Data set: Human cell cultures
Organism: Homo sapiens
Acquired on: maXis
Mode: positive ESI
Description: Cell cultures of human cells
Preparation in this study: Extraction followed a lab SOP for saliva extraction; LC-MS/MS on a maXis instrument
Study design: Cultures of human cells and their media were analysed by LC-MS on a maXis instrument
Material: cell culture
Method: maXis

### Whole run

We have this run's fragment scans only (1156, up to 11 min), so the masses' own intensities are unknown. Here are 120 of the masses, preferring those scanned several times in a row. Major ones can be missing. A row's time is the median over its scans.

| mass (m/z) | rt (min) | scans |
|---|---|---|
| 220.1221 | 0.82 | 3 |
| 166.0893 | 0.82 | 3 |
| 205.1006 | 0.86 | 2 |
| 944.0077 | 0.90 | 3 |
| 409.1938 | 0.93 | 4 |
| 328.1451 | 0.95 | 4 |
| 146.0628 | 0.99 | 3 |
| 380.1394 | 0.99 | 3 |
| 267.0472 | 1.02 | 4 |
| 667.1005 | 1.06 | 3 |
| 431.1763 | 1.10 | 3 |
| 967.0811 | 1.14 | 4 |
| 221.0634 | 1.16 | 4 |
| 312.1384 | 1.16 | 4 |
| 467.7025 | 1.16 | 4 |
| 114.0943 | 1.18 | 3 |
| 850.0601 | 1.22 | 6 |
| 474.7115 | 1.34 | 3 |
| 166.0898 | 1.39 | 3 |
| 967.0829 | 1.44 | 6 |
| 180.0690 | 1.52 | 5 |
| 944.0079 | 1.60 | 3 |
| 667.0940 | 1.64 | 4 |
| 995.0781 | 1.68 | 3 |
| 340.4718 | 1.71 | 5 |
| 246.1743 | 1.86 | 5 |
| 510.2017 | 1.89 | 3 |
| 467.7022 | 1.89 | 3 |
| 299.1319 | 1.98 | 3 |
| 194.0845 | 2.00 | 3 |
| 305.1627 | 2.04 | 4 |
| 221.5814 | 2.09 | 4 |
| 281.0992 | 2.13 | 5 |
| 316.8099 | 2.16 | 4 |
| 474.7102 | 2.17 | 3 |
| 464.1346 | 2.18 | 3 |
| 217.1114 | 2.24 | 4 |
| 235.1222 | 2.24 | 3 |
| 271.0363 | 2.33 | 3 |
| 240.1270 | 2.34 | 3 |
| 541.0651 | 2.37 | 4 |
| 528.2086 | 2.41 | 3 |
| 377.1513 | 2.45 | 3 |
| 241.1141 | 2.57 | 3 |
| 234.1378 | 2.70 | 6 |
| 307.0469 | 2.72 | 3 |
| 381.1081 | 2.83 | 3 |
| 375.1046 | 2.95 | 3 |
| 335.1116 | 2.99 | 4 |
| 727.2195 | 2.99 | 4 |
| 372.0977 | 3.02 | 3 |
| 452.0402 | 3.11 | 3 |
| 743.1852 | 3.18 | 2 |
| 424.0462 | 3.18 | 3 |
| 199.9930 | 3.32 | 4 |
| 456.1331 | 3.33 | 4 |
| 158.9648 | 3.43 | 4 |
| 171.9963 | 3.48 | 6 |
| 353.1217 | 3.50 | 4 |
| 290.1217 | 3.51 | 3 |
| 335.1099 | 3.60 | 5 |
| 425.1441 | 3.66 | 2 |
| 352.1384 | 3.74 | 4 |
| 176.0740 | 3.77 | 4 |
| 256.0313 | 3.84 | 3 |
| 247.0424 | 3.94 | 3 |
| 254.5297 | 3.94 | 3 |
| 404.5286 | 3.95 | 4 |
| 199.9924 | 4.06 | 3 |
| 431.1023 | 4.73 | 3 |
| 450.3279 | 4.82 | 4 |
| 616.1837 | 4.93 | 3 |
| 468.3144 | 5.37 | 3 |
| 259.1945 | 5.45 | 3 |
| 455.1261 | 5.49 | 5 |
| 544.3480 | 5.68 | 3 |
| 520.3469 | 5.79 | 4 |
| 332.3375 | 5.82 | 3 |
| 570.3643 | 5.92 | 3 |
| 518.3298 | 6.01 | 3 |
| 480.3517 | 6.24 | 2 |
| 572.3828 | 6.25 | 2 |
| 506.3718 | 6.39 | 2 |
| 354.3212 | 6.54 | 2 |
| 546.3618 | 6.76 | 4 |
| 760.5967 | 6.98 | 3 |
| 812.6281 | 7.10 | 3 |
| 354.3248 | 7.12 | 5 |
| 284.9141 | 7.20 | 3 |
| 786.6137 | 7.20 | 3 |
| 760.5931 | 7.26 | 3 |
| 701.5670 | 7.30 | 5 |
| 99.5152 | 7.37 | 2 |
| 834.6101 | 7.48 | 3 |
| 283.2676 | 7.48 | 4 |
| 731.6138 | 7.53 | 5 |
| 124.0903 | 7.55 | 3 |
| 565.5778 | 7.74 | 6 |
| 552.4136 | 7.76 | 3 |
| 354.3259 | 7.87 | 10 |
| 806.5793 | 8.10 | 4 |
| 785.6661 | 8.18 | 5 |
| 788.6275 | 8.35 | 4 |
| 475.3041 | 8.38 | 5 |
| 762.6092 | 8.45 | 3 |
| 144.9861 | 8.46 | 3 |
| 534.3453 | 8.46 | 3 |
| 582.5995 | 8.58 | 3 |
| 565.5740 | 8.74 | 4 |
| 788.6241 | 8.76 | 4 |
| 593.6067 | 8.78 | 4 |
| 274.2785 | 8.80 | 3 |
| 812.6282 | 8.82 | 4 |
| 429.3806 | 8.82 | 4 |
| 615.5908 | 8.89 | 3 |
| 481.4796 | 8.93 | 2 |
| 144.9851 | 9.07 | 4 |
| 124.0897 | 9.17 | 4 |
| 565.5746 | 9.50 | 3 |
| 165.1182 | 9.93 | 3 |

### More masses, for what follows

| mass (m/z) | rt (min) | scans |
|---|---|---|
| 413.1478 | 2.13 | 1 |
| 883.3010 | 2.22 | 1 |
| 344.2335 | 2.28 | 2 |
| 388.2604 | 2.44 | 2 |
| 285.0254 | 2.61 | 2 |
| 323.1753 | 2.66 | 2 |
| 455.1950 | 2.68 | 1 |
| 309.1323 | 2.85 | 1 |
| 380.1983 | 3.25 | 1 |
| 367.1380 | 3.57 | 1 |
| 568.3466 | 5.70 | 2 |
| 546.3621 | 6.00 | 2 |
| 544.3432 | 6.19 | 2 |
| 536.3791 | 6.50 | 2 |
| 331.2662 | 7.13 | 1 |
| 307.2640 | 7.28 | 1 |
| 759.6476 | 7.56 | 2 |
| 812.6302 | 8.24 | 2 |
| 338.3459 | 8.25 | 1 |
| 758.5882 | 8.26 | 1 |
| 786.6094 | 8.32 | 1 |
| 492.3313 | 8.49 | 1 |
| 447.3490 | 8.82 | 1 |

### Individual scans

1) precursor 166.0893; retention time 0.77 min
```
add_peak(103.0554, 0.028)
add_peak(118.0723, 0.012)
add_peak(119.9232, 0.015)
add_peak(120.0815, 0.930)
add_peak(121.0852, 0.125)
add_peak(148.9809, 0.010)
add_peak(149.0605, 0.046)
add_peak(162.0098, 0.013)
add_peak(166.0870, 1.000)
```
Phenylalanine, NC(Cc1ccccc1)C(=O)O; C9H11NO2, [M+H]+. No standard was run. Likely class: Carboxylic acids and derivatives.
Ranked candidates for C9H11NO2 [M+H]+:
  Phenylalanine, NC(Cc1ccccc1)C(=O)O, p=0.93
  none of these, p=0.07
Peak formulas, by exact mass:
  120.0815: C8H10N+ phenylalanine immonium
  149.0605: C9H9O2+
  166.0870: C9H12NO2+ (precursor)

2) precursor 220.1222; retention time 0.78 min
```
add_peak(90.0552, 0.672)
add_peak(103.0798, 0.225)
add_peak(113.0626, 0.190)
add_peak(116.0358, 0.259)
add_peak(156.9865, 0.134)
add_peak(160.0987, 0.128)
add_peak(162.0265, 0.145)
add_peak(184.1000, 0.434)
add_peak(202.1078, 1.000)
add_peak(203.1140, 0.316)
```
Likely pantothenic acid, CC(C)(CO)C(O)C(=O)NCCC(=O)O (C9H17NO5, [M+H]+).
Ranked candidates for C9H17NO5 [M+H]+:
  pantothenic acid, CC(C)(CO)C(O)C(=O)NCCC(=O)O, p=0.90
  none of these, p=0.10
Peak formulas, by exact mass:
  90.0552: C3H8NO2+
  116.0358: C4H6NO3+ from *C(=O)NCCC(=O)O
  160.0987: C7H14NO3+ from *CNC(=O)C(O)C(C)(C)CO
  202.1078: C9H16NO4+

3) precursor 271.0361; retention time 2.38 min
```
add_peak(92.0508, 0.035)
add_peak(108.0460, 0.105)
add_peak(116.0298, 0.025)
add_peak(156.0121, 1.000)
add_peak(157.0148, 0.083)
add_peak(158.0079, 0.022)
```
sulfamethizole, Cc1nnc(NS(=O)(=O)c2ccc(N)cc2)s1; C9H10N4O2S2, [M+H]+. No standard was run. Likely class: Benzene and substituted derivatives.
Ranked candidates for C9H10N4O2S2 [M+H]+:
  sulfamethizole, Cc1nnc(NS(=O)(=O)c2ccc(N)cc2)s1, p=0.94
  none of these, p=0.06
Peak formulas, by exact mass:
  108.0460: C6H6NO+
  156.0121: C6H6NO2S+ from *S(=O)(=O)c1ccc(N)cc1

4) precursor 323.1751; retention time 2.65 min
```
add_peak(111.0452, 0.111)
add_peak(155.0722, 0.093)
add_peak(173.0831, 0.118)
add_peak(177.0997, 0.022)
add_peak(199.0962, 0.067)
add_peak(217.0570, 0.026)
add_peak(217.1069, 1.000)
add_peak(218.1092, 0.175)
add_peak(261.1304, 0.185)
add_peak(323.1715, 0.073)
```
Likely bis[2-(2-hydroxyethoxy)ethyl] hexanedioate, O=C(CCCCC(=O)OCCOCCO)OCCOCCO (C14H26O8, [M+H]+). Likely class: Fatty Acyls.
Ranked candidates for C14H26O8 [M+H]+:
  bis[2-(2-hydroxyethoxy)ethyl] hexanedioate, O=C(CCCCC(=O)OCCOCCO)OCCOCCO, p=0.71
  none of these, p=0.29
Peak formulas, by exact mass:
  111.0452: C6H7O2+
  155.0722: C8H11O3+
  173.0831: C8H13O4+
  217.1069: C10H17O5+ from *C(=O)CCCCC(=O)OCCOCCO
  323.1715: C14H27O8+ (precursor)

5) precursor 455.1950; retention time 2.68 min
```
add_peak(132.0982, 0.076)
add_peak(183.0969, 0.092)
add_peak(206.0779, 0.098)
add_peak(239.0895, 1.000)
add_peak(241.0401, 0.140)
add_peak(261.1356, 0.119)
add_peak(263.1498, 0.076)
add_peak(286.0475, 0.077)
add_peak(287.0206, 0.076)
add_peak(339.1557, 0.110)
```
Likely Lactone G (AA-DEG), O=C1CCCCC(=O)OCCOCCO1 (C10H16O5, [2M+Na]+). This ion alone may not settle the call.
Peak formulas, by exact mass:
  239.0895: C10H16NaO5+
  261.1356: C12H21O6+
  263.1498: C12H23O6+

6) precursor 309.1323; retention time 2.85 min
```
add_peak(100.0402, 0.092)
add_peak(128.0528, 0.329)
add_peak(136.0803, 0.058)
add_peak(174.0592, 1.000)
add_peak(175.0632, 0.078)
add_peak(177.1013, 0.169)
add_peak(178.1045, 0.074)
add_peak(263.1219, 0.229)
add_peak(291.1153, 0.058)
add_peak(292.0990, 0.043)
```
Likely benzylpenilloic acid, CC1(C)SC(CNC(=O)Cc2ccccc2)NC1C(=O)O (C15H20N2O3S, [M+H]+). Likely class: Carboxylic acids and derivatives.
Ranked candidates for C15H20N2O3S [M+H]+:
  benzylpenilloic acid, CC1(C)SC(CNC(=O)Cc2ccccc2)NC1C(=O)O, p=0.76
  none of these, p=0.24
Peak formulas, by exact mass:
  100.0402: C4H6NO2+
  128.0528: C6H10NS+
  136.0803: C5H14NOS+
  174.0592: C7H12NO2S+ from *CC1NC(C(=O)O)C(C)(C)S1
  177.1013: C10H13N2O+
  263.1219: C14H19N2OS+
  291.1153: C15H19N2O2S+
  292.0990: C15H18NO3S+

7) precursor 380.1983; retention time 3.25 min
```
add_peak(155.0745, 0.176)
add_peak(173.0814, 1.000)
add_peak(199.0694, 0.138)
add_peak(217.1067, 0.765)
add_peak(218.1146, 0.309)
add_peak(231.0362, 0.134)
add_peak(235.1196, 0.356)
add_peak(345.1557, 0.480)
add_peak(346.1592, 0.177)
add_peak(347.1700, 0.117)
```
[M+NH4]+ of C16H26O9; best candidate, uncertain: O=C(O)CCCCC(=O)OCCOCCOC(=O)CCCCC(=O)O. A better scan would help confirm this.
Ranked candidates for C16H26O9 [M+NH4]+:
  O=C(O)CCCCC(=O)OCCOCCOC(=O)CCCCC(=O)O, p=0.58
  none of these, p=0.42
Peak formulas, by exact mass:
  173.0814: C8H13O4+
  217.1067: C10H17O5+
  235.1196: C10H19O6+
  345.1557: C16H25O8+

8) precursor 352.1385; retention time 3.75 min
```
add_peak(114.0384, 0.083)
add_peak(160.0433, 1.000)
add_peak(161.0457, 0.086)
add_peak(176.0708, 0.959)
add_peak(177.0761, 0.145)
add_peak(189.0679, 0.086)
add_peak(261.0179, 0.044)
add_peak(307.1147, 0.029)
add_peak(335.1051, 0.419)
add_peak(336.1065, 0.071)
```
Likely Penicillin G, CC1(C)SC2C(NC(=O)Cc3ccccc3)C(=O)N2C1C(=O)O or a close isomer (C16H18N2O4S, [M+NH4]+). Likely class: Peptidomimetics.
Peak formulas, by exact mass:
  114.0384: C5H8NS+
  160.0433: C6H10NO2S+
  176.0708: C10H10NO2+
  335.1051: C16H19N2O4S+

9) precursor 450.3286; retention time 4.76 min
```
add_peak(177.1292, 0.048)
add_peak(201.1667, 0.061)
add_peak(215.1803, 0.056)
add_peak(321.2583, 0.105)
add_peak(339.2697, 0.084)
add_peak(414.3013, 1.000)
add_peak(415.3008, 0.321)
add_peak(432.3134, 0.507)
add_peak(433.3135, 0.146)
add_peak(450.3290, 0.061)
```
Glycoursodeoxycholic acid, CC(CCC(=O)NCC(=O)O)C1CCC2C3C(O)CC4CC(O)CCC4(C)C3CCC12C or a close isomer (C26H43NO5, [M+H]+).
Peak formulas, by exact mass:
  177.1292: C12H17O+
  201.1667: C15H21+
  215.1803: C16H23+
  321.2583: C24H33+
  339.2697: C24H35O+
  414.3013: C26H40NO3+
  432.3134: C26H42NO4+

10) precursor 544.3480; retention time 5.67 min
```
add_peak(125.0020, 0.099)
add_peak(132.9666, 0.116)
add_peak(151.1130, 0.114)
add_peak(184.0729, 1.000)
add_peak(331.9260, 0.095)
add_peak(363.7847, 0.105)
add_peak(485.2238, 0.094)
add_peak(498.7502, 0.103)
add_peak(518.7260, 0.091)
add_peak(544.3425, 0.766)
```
Probably LPC 20:4, C28H50NO7P, as [M+H]+. A better scan would help confirm this.
Peak formulas, by exact mass:
  125.0020: C2H6O4P+
  151.1130: C10H15O+
  184.0729: C5H15NO4P+
  544.3425: C28H51NO7P+ (precursor)

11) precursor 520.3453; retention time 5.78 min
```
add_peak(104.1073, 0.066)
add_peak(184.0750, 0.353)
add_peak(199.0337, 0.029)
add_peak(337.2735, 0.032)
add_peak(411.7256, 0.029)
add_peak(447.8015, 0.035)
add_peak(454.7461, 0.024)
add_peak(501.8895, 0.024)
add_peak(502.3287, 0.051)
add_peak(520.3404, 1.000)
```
Level 3: LPC 18:2 | C26H50NO7P | [M+H]+. Double-bond position and branching are not determined.
Peak formulas, by exact mass:
  104.1073: C5H14NO+
  337.2735: C21H37O3+
  502.3287: C26H49NO6P+
  520.3404: C26H51NO7P+ (precursor)

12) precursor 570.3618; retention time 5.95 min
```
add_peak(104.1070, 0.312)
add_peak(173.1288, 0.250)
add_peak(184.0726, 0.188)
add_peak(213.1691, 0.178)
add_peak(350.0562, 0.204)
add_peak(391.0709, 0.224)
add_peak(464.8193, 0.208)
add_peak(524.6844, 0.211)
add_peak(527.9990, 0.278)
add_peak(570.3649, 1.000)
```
lysophosphatidylcholine; LPC 22:5; C30H52NO7P; [M+H]+. The chain is known only by its carbons and double bonds.
Peak formulas, by exact mass:
  104.1070: C5H14NO+
  184.0726: C5H15NO4P+

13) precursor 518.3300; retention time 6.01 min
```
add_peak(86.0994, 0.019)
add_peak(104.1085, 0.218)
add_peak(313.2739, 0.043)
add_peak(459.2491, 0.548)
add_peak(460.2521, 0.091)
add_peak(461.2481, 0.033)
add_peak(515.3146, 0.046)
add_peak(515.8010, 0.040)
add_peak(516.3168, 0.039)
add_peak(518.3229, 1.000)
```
Probably LPC 16:0, C24H50NO7P, as [M+Na]+. A better scan would help confirm this.
Peak formulas, by exact mass:
  104.1085: C5H14NO+
  313.2739: C19H37O3+
  459.2491: C21H41NaO7P+
  518.3229: C24H50NNaO7P+ (precursor)

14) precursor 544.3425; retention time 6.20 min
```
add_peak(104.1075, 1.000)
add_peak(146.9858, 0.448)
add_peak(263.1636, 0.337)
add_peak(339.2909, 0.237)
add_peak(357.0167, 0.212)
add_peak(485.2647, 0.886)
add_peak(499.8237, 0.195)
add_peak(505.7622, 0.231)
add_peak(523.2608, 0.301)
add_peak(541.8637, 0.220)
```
A weak lead: LPC 18:1, C26H52NO7P, [M+Na]+.

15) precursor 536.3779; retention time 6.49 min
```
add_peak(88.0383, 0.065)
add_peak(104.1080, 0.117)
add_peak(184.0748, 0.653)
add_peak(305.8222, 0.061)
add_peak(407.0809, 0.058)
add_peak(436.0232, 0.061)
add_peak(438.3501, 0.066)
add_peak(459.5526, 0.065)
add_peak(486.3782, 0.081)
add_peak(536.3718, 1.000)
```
Lipid: LPC 19:1 (C27H54NO7P, [M+H]+).
Peak formulas, by exact mass:
  88.0383: C3H6NO2+
  104.1080: C5H14NO+
  536.3718: C27H55NO7P+ (precursor)

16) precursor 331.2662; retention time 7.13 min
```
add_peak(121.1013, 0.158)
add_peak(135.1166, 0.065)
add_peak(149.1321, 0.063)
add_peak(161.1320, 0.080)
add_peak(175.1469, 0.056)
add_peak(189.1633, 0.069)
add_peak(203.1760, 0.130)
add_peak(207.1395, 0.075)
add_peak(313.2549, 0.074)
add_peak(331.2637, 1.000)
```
A weak lead: FA 22:5, C22H34O2, [M+H]+.
Peak formulas, by exact mass:
  121.1013: C9H13+
  135.1166: C10H15+
  149.1321: C11H17+
  161.1320: C12H17+
  189.1633: C14H21+
  207.1395: C13H19O2+
  313.2549: C22H33O+

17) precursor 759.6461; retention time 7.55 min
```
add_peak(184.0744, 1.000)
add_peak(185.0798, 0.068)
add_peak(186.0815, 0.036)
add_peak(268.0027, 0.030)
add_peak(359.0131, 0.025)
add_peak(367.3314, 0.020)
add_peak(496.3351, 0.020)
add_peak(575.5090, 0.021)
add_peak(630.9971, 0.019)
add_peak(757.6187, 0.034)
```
Lipid: SM 38:1;O2 (C43H87N2O6P, [M+H]+). Sum composition; the individual chains are not resolved.

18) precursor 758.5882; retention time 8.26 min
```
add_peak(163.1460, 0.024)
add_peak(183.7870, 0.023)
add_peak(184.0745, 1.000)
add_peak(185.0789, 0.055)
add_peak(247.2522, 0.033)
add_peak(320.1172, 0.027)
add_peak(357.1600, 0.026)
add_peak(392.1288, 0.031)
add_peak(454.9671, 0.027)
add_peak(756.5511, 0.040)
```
A weak lead: SM 36:4;O3, C41H77N2O7P, [M+NH4]+. A better scan would help confirm this.

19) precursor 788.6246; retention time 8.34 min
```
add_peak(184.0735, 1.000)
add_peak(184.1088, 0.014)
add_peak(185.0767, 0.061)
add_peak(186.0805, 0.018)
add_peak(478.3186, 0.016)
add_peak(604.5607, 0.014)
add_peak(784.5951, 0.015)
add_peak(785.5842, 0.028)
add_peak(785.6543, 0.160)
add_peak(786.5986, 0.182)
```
Fragments are those of a phosphatidylcholine. Mass fits PC 36:1, C44H86NO8P, as [M+H]+.
Peak formulas, by exact mass:
  184.0735: C5H15NO4P+

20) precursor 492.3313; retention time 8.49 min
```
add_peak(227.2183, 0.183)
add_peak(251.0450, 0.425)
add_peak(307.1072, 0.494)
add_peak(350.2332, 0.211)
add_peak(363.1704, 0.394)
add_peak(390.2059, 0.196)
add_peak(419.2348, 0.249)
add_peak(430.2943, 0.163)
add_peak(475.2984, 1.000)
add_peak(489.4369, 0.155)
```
[M+NH4]+ of C28H43O4P; best candidate, uncertain: bis(2,4-ditert-butylphenyl) hydrogen phosphate, CC(C)(C)c1ccc(OP(=O)(O)Oc2ccc(C(C)(C)C)cc2C(C)(C)C)c(C(C)(C)C)c1.
Ranked candidates for C28H43O4P [M+NH4]+:
  bis(2,4-ditert-butylphenyl) hydrogen phosphate, CC(C)(C)c1ccc(OP(=O)(O)Oc2ccc(C(C)(C)C)cc2C(C)(C)C)c(C(C)(C)C)c1, p=0.69
  none of these, p=0.31
Peak formulas, by exact mass:
  251.0450: C12H12O4P+
  307.1072: C16H20O4P+
  363.1704: C20H28O4P+
  419.2348: C24H36O4P+
  475.2984: C28H44O4P+

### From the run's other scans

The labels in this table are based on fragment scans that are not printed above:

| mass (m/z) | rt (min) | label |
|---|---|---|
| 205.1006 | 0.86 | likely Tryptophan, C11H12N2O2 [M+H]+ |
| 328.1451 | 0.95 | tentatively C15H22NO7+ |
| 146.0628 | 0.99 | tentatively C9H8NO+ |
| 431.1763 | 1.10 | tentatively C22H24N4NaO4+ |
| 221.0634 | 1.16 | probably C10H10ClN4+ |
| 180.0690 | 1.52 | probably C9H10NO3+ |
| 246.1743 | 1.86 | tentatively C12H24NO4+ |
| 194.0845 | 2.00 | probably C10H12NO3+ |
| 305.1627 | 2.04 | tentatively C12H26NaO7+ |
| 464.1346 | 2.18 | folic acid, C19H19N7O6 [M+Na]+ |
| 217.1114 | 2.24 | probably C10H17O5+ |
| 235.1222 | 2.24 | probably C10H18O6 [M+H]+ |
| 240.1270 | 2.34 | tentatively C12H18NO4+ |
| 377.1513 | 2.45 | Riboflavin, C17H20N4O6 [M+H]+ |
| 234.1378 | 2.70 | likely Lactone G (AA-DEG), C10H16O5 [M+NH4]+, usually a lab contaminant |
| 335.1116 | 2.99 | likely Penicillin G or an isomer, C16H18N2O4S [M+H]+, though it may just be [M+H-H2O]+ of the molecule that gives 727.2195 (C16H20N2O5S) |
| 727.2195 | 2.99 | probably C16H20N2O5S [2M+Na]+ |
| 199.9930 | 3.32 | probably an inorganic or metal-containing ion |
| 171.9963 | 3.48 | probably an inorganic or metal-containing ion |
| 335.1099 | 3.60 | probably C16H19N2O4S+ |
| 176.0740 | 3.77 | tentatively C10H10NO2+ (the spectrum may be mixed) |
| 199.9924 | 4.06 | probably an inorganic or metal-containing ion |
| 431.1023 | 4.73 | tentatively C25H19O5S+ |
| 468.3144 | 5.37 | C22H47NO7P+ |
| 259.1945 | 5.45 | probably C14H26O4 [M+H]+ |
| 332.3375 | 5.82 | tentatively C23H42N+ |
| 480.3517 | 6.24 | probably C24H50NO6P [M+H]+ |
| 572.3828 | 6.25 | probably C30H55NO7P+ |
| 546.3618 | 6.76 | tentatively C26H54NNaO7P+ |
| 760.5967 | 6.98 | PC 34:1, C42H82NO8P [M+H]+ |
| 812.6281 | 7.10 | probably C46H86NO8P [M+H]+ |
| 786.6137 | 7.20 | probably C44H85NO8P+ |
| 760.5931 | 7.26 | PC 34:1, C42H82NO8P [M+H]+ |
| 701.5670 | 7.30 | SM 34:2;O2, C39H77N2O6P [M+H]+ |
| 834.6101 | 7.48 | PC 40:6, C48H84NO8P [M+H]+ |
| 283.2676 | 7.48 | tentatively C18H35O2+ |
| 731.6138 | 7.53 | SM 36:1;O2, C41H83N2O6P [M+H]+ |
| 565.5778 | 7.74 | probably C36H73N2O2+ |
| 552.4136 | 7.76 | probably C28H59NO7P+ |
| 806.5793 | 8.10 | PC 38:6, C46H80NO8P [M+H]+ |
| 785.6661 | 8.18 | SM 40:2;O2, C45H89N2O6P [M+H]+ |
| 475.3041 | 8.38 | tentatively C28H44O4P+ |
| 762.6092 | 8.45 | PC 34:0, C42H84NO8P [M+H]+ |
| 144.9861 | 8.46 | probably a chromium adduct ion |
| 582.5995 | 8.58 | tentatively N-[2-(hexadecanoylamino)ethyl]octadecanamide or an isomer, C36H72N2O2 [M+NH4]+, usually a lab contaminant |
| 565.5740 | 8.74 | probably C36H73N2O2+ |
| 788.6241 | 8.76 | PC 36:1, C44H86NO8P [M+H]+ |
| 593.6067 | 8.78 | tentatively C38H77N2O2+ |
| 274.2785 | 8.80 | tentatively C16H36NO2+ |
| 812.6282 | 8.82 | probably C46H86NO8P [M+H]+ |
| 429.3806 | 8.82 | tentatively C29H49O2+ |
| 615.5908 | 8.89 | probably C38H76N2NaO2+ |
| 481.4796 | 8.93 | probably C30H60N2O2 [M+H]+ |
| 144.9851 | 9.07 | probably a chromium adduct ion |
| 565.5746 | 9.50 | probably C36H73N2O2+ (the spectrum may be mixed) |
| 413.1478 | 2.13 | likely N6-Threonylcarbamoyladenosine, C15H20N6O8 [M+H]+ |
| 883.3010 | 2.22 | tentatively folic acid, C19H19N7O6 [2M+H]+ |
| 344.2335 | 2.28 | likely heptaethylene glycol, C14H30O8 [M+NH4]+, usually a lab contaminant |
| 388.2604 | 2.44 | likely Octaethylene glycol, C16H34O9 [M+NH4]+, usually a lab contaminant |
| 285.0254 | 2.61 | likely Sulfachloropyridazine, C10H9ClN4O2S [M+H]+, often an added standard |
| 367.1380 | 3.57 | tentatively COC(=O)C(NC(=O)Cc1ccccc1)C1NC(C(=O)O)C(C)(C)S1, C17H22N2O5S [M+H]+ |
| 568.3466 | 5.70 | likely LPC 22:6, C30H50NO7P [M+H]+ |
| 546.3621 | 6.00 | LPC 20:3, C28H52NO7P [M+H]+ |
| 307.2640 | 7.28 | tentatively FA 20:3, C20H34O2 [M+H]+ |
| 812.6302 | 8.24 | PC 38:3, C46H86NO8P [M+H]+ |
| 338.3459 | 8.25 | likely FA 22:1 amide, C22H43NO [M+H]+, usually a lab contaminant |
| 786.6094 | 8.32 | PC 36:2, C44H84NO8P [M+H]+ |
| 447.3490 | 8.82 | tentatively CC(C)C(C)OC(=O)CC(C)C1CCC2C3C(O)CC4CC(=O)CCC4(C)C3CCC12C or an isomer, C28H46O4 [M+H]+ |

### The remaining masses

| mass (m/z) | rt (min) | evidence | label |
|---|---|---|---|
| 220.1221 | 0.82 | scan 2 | likely pantothenic acid, C9H17NO5 [M+H]+ |
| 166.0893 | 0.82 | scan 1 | Phenylalanine, C9H11NO2 [M+H]+ |
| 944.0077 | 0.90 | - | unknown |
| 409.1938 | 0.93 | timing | probably [2M+H]+ of the molecule that gives 205.1006 (likely Tryptophan) |
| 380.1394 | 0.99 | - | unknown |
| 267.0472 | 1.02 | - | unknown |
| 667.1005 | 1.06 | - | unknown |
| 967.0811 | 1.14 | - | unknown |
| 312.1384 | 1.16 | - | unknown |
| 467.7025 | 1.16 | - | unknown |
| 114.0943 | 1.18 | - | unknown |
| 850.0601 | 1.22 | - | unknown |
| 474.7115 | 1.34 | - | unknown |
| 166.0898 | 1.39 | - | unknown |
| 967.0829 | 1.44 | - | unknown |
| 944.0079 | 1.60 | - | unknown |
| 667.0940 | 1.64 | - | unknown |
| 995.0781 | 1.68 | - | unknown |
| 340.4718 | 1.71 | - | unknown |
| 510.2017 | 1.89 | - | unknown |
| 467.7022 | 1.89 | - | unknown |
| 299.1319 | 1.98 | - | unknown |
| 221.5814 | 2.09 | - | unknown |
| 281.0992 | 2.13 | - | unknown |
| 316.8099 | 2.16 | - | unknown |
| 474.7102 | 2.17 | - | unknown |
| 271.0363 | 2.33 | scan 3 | sulfamethizole, C9H10N4O2S2 [M+H]+, often an added standard |
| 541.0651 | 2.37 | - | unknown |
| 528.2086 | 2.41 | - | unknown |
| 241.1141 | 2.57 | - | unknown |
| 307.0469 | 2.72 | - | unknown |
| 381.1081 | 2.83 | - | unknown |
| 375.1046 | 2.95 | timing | probably [M+Na]+ of the molecule that gives 727.2195 (C16H20N2O5S) |
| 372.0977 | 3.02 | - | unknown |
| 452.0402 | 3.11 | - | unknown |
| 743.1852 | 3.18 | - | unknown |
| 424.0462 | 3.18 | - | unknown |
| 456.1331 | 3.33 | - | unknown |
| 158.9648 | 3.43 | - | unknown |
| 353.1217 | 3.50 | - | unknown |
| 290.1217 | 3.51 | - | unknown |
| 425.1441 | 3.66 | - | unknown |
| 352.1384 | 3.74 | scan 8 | likely Penicillin G or an isomer, C16H18N2O4S [M+NH4]+ |
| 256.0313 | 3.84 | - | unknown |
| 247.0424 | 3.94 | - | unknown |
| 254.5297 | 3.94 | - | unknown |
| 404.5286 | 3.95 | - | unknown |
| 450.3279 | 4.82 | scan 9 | Glycoursodeoxycholic acid or an isomer, C26H43NO5 [M+H]+ |
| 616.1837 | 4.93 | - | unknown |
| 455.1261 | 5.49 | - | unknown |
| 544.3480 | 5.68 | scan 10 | likely LPC 20:4, C28H50NO7P [M+H]+ |
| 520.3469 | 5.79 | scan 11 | LPC 18:2, C26H50NO7P [M+H]+ |
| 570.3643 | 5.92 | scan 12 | LPC 22:5, C30H52NO7P [M+H]+ |
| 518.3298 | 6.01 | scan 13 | likely LPC 16:0, C24H50NO7P [M+Na]+ |
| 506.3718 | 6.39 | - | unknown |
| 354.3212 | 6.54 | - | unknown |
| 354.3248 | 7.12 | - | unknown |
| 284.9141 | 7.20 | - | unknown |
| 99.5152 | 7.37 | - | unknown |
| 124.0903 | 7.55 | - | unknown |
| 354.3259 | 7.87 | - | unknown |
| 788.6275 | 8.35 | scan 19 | PC 36:1, C44H86NO8P [M+H]+ |
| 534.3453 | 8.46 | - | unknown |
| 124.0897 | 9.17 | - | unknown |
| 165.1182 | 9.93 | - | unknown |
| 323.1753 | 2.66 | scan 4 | likely bis[2-(2-hydroxyethoxy)ethyl] hexanedioate, C14H26O8 [M+H]+, usually a lab contaminant |
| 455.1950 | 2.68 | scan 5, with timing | probably [2M+Na]+ of the molecule that gives 234.1378 (likely Lactone G (AA-DEG)), usually a lab contaminant |
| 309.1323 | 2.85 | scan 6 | likely benzylpenilloic acid, C15H20N2O3S [M+H]+ |
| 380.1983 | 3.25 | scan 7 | tentatively O=C(O)CCCCC(=O)OCCOCCOC(=O)CCCCC(=O)O, C16H26O9 [M+NH4]+, usually a lab contaminant |
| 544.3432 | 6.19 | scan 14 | tentatively LPC 18:1, C26H52NO7P [M+Na]+ |
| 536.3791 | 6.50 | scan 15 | LPC 19:1, C27H54NO7P [M+H]+ |
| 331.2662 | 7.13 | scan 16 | tentatively FA 22:5, C22H34O2 [M+H]+ |
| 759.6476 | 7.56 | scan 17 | SM 38:1;O2, C43H87N2O6P [M+H]+ |
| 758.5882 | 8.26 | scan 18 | tentatively SM 36:4;O3, C41H77N2O7P [M+NH4]+ |
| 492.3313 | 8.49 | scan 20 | tentatively bis(2,4-ditert-butylphenyl) hydrogen phosphate, C28H43O4P [M+NH4]+, usually a lab contaminant |

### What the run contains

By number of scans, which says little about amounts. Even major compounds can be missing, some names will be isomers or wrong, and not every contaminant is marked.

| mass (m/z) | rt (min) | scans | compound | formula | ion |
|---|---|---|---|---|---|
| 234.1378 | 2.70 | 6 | likely Lactone G (AA-DEG), usually a lab contaminant | C10H16O5 | [M+NH4]+ |
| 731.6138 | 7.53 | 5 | SM 36:1;O2 | C41H83N2O6P | [M+H]+ |
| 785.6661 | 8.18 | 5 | SM 40:2;O2 | C45H89N2O6P | [M+H]+ |
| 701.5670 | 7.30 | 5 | SM 34:2;O2 | C39H77N2O6P | [M+H]+ |
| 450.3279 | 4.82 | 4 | Glycoursodeoxycholic acid or an isomer | C26H43NO5 | [M+H]+ |
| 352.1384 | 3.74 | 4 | likely Penicillin G or an isomer | C16H18N2O4S | [M+NH4]+ |
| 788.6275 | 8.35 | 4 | PC 36:1 | C44H86NO8P | [M+H]+ |
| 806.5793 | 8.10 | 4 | PC 38:6 | C46H80NO8P | [M+H]+ |
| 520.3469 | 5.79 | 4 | LPC 18:2 | C26H50NO7P | [M+H]+ |
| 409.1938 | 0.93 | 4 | likely Tryptophan | C11H12N2O2 | probably [2M+H]+ |
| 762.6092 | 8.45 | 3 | PC 34:0 | C42H84NO8P | [M+H]+ |
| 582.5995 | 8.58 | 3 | tentatively N-[2-(hexadecanoylamino)ethyl]octadecanamide or an isomer, usually a lab contaminant | C36H72N2O2 | [M+NH4]+ |
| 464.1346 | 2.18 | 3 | folic acid | C19H19N7O6 | [M+Na]+ |
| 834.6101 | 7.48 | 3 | PC 40:6 | C48H84NO8P | [M+H]+ |
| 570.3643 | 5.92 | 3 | LPC 22:5 | C30H52NO7P | [M+H]+ |
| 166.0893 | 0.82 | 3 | Phenylalanine | C9H11NO2 | [M+H]+ |
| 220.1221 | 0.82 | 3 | likely pantothenic acid | C9H17NO5 | [M+H]+ |
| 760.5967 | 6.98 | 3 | PC 34:1 | C42H82NO8P | [M+H]+ |
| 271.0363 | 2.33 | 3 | sulfamethizole, often an added standard | C9H10N4O2S2 | [M+H]+ |
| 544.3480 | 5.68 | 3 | likely LPC 20:4 | C28H50NO7P | [M+H]+ |
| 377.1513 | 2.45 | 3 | Riboflavin | C17H20N4O6 | [M+H]+ |
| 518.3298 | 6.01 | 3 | likely LPC 16:0 | C24H50NO7P | [M+Na]+ |
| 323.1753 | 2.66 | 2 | likely bis[2-(2-hydroxyethoxy)ethyl] hexanedioate, usually a lab contaminant | C14H26O8 | [M+H]+ |
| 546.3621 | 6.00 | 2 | LPC 20:3 | C28H52NO7P | [M+H]+ |
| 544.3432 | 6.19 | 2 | tentatively LPC 18:1 | C26H52NO7P | [M+Na]+ |
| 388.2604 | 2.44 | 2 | likely Octaethylene glycol, usually a lab contaminant | C16H34O9 | [M+NH4]+ |
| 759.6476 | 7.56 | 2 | SM 38:1;O2 | C43H87N2O6P | [M+H]+ |
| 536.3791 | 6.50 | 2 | LPC 19:1 | C27H54NO7P | [M+H]+ |
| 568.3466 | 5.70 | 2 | likely LPC 22:6 | C30H50NO7P | [M+H]+ |
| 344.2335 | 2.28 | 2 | likely heptaethylene glycol, usually a lab contaminant | C14H30O8 | [M+NH4]+ |
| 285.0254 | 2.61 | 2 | likely Sulfachloropyridazine, often an added standard | C10H9ClN4O2S | [M+H]+ |
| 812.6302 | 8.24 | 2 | PC 38:3 | C46H86NO8P | [M+H]+ |
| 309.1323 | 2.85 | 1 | likely benzylpenilloic acid | C15H20N2O3S | [M+H]+ |
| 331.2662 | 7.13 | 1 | tentatively FA 22:5 | C22H34O2 | [M+H]+ |
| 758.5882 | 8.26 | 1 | tentatively SM 36:4;O3 | C41H77N2O7P | [M+NH4]+ |
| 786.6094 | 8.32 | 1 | PC 36:2 | C44H84NO8P | [M+H]+ |
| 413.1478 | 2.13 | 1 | likely N6-Threonylcarbamoyladenosine | C15H20N6O8 | [M+H]+ |
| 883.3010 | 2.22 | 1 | tentatively folic acid | C19H19N7O6 | [2M+H]+ |
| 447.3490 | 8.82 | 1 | tentatively CC(C)C(C)OC(=O)CC(C)C1CCC2C3C(O)CC4CC(=O)CCC4(C)C3CCC12C or an isomer | C28H46O4 | [M+H]+ |
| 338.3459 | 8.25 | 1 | likely FA 22:1 amide, usually a lab contaminant | C22H43NO | [M+H]+ |
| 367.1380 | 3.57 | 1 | tentatively COC(=O)C(NC(=O)Cc1ccccc1)C1NC(C(=O)O)C(C)(C)S1 | C17H22N2O5S | [M+H]+ |
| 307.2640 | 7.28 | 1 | tentatively FA 20:3 | C20H34O2 | [M+H]+ |
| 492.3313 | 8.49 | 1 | tentatively bis(2,4-ditert-butylphenyl) hydrogen phosphate, usually a lab contaminant | C28H43O4P | [M+NH4]+ |
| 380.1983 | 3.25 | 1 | tentatively O=C(O)CCCCC(=O)OCCOCCOC(=O)CCCCC(=O)O, usually a lab contaminant | C16H26O9 | [M+NH4]+ |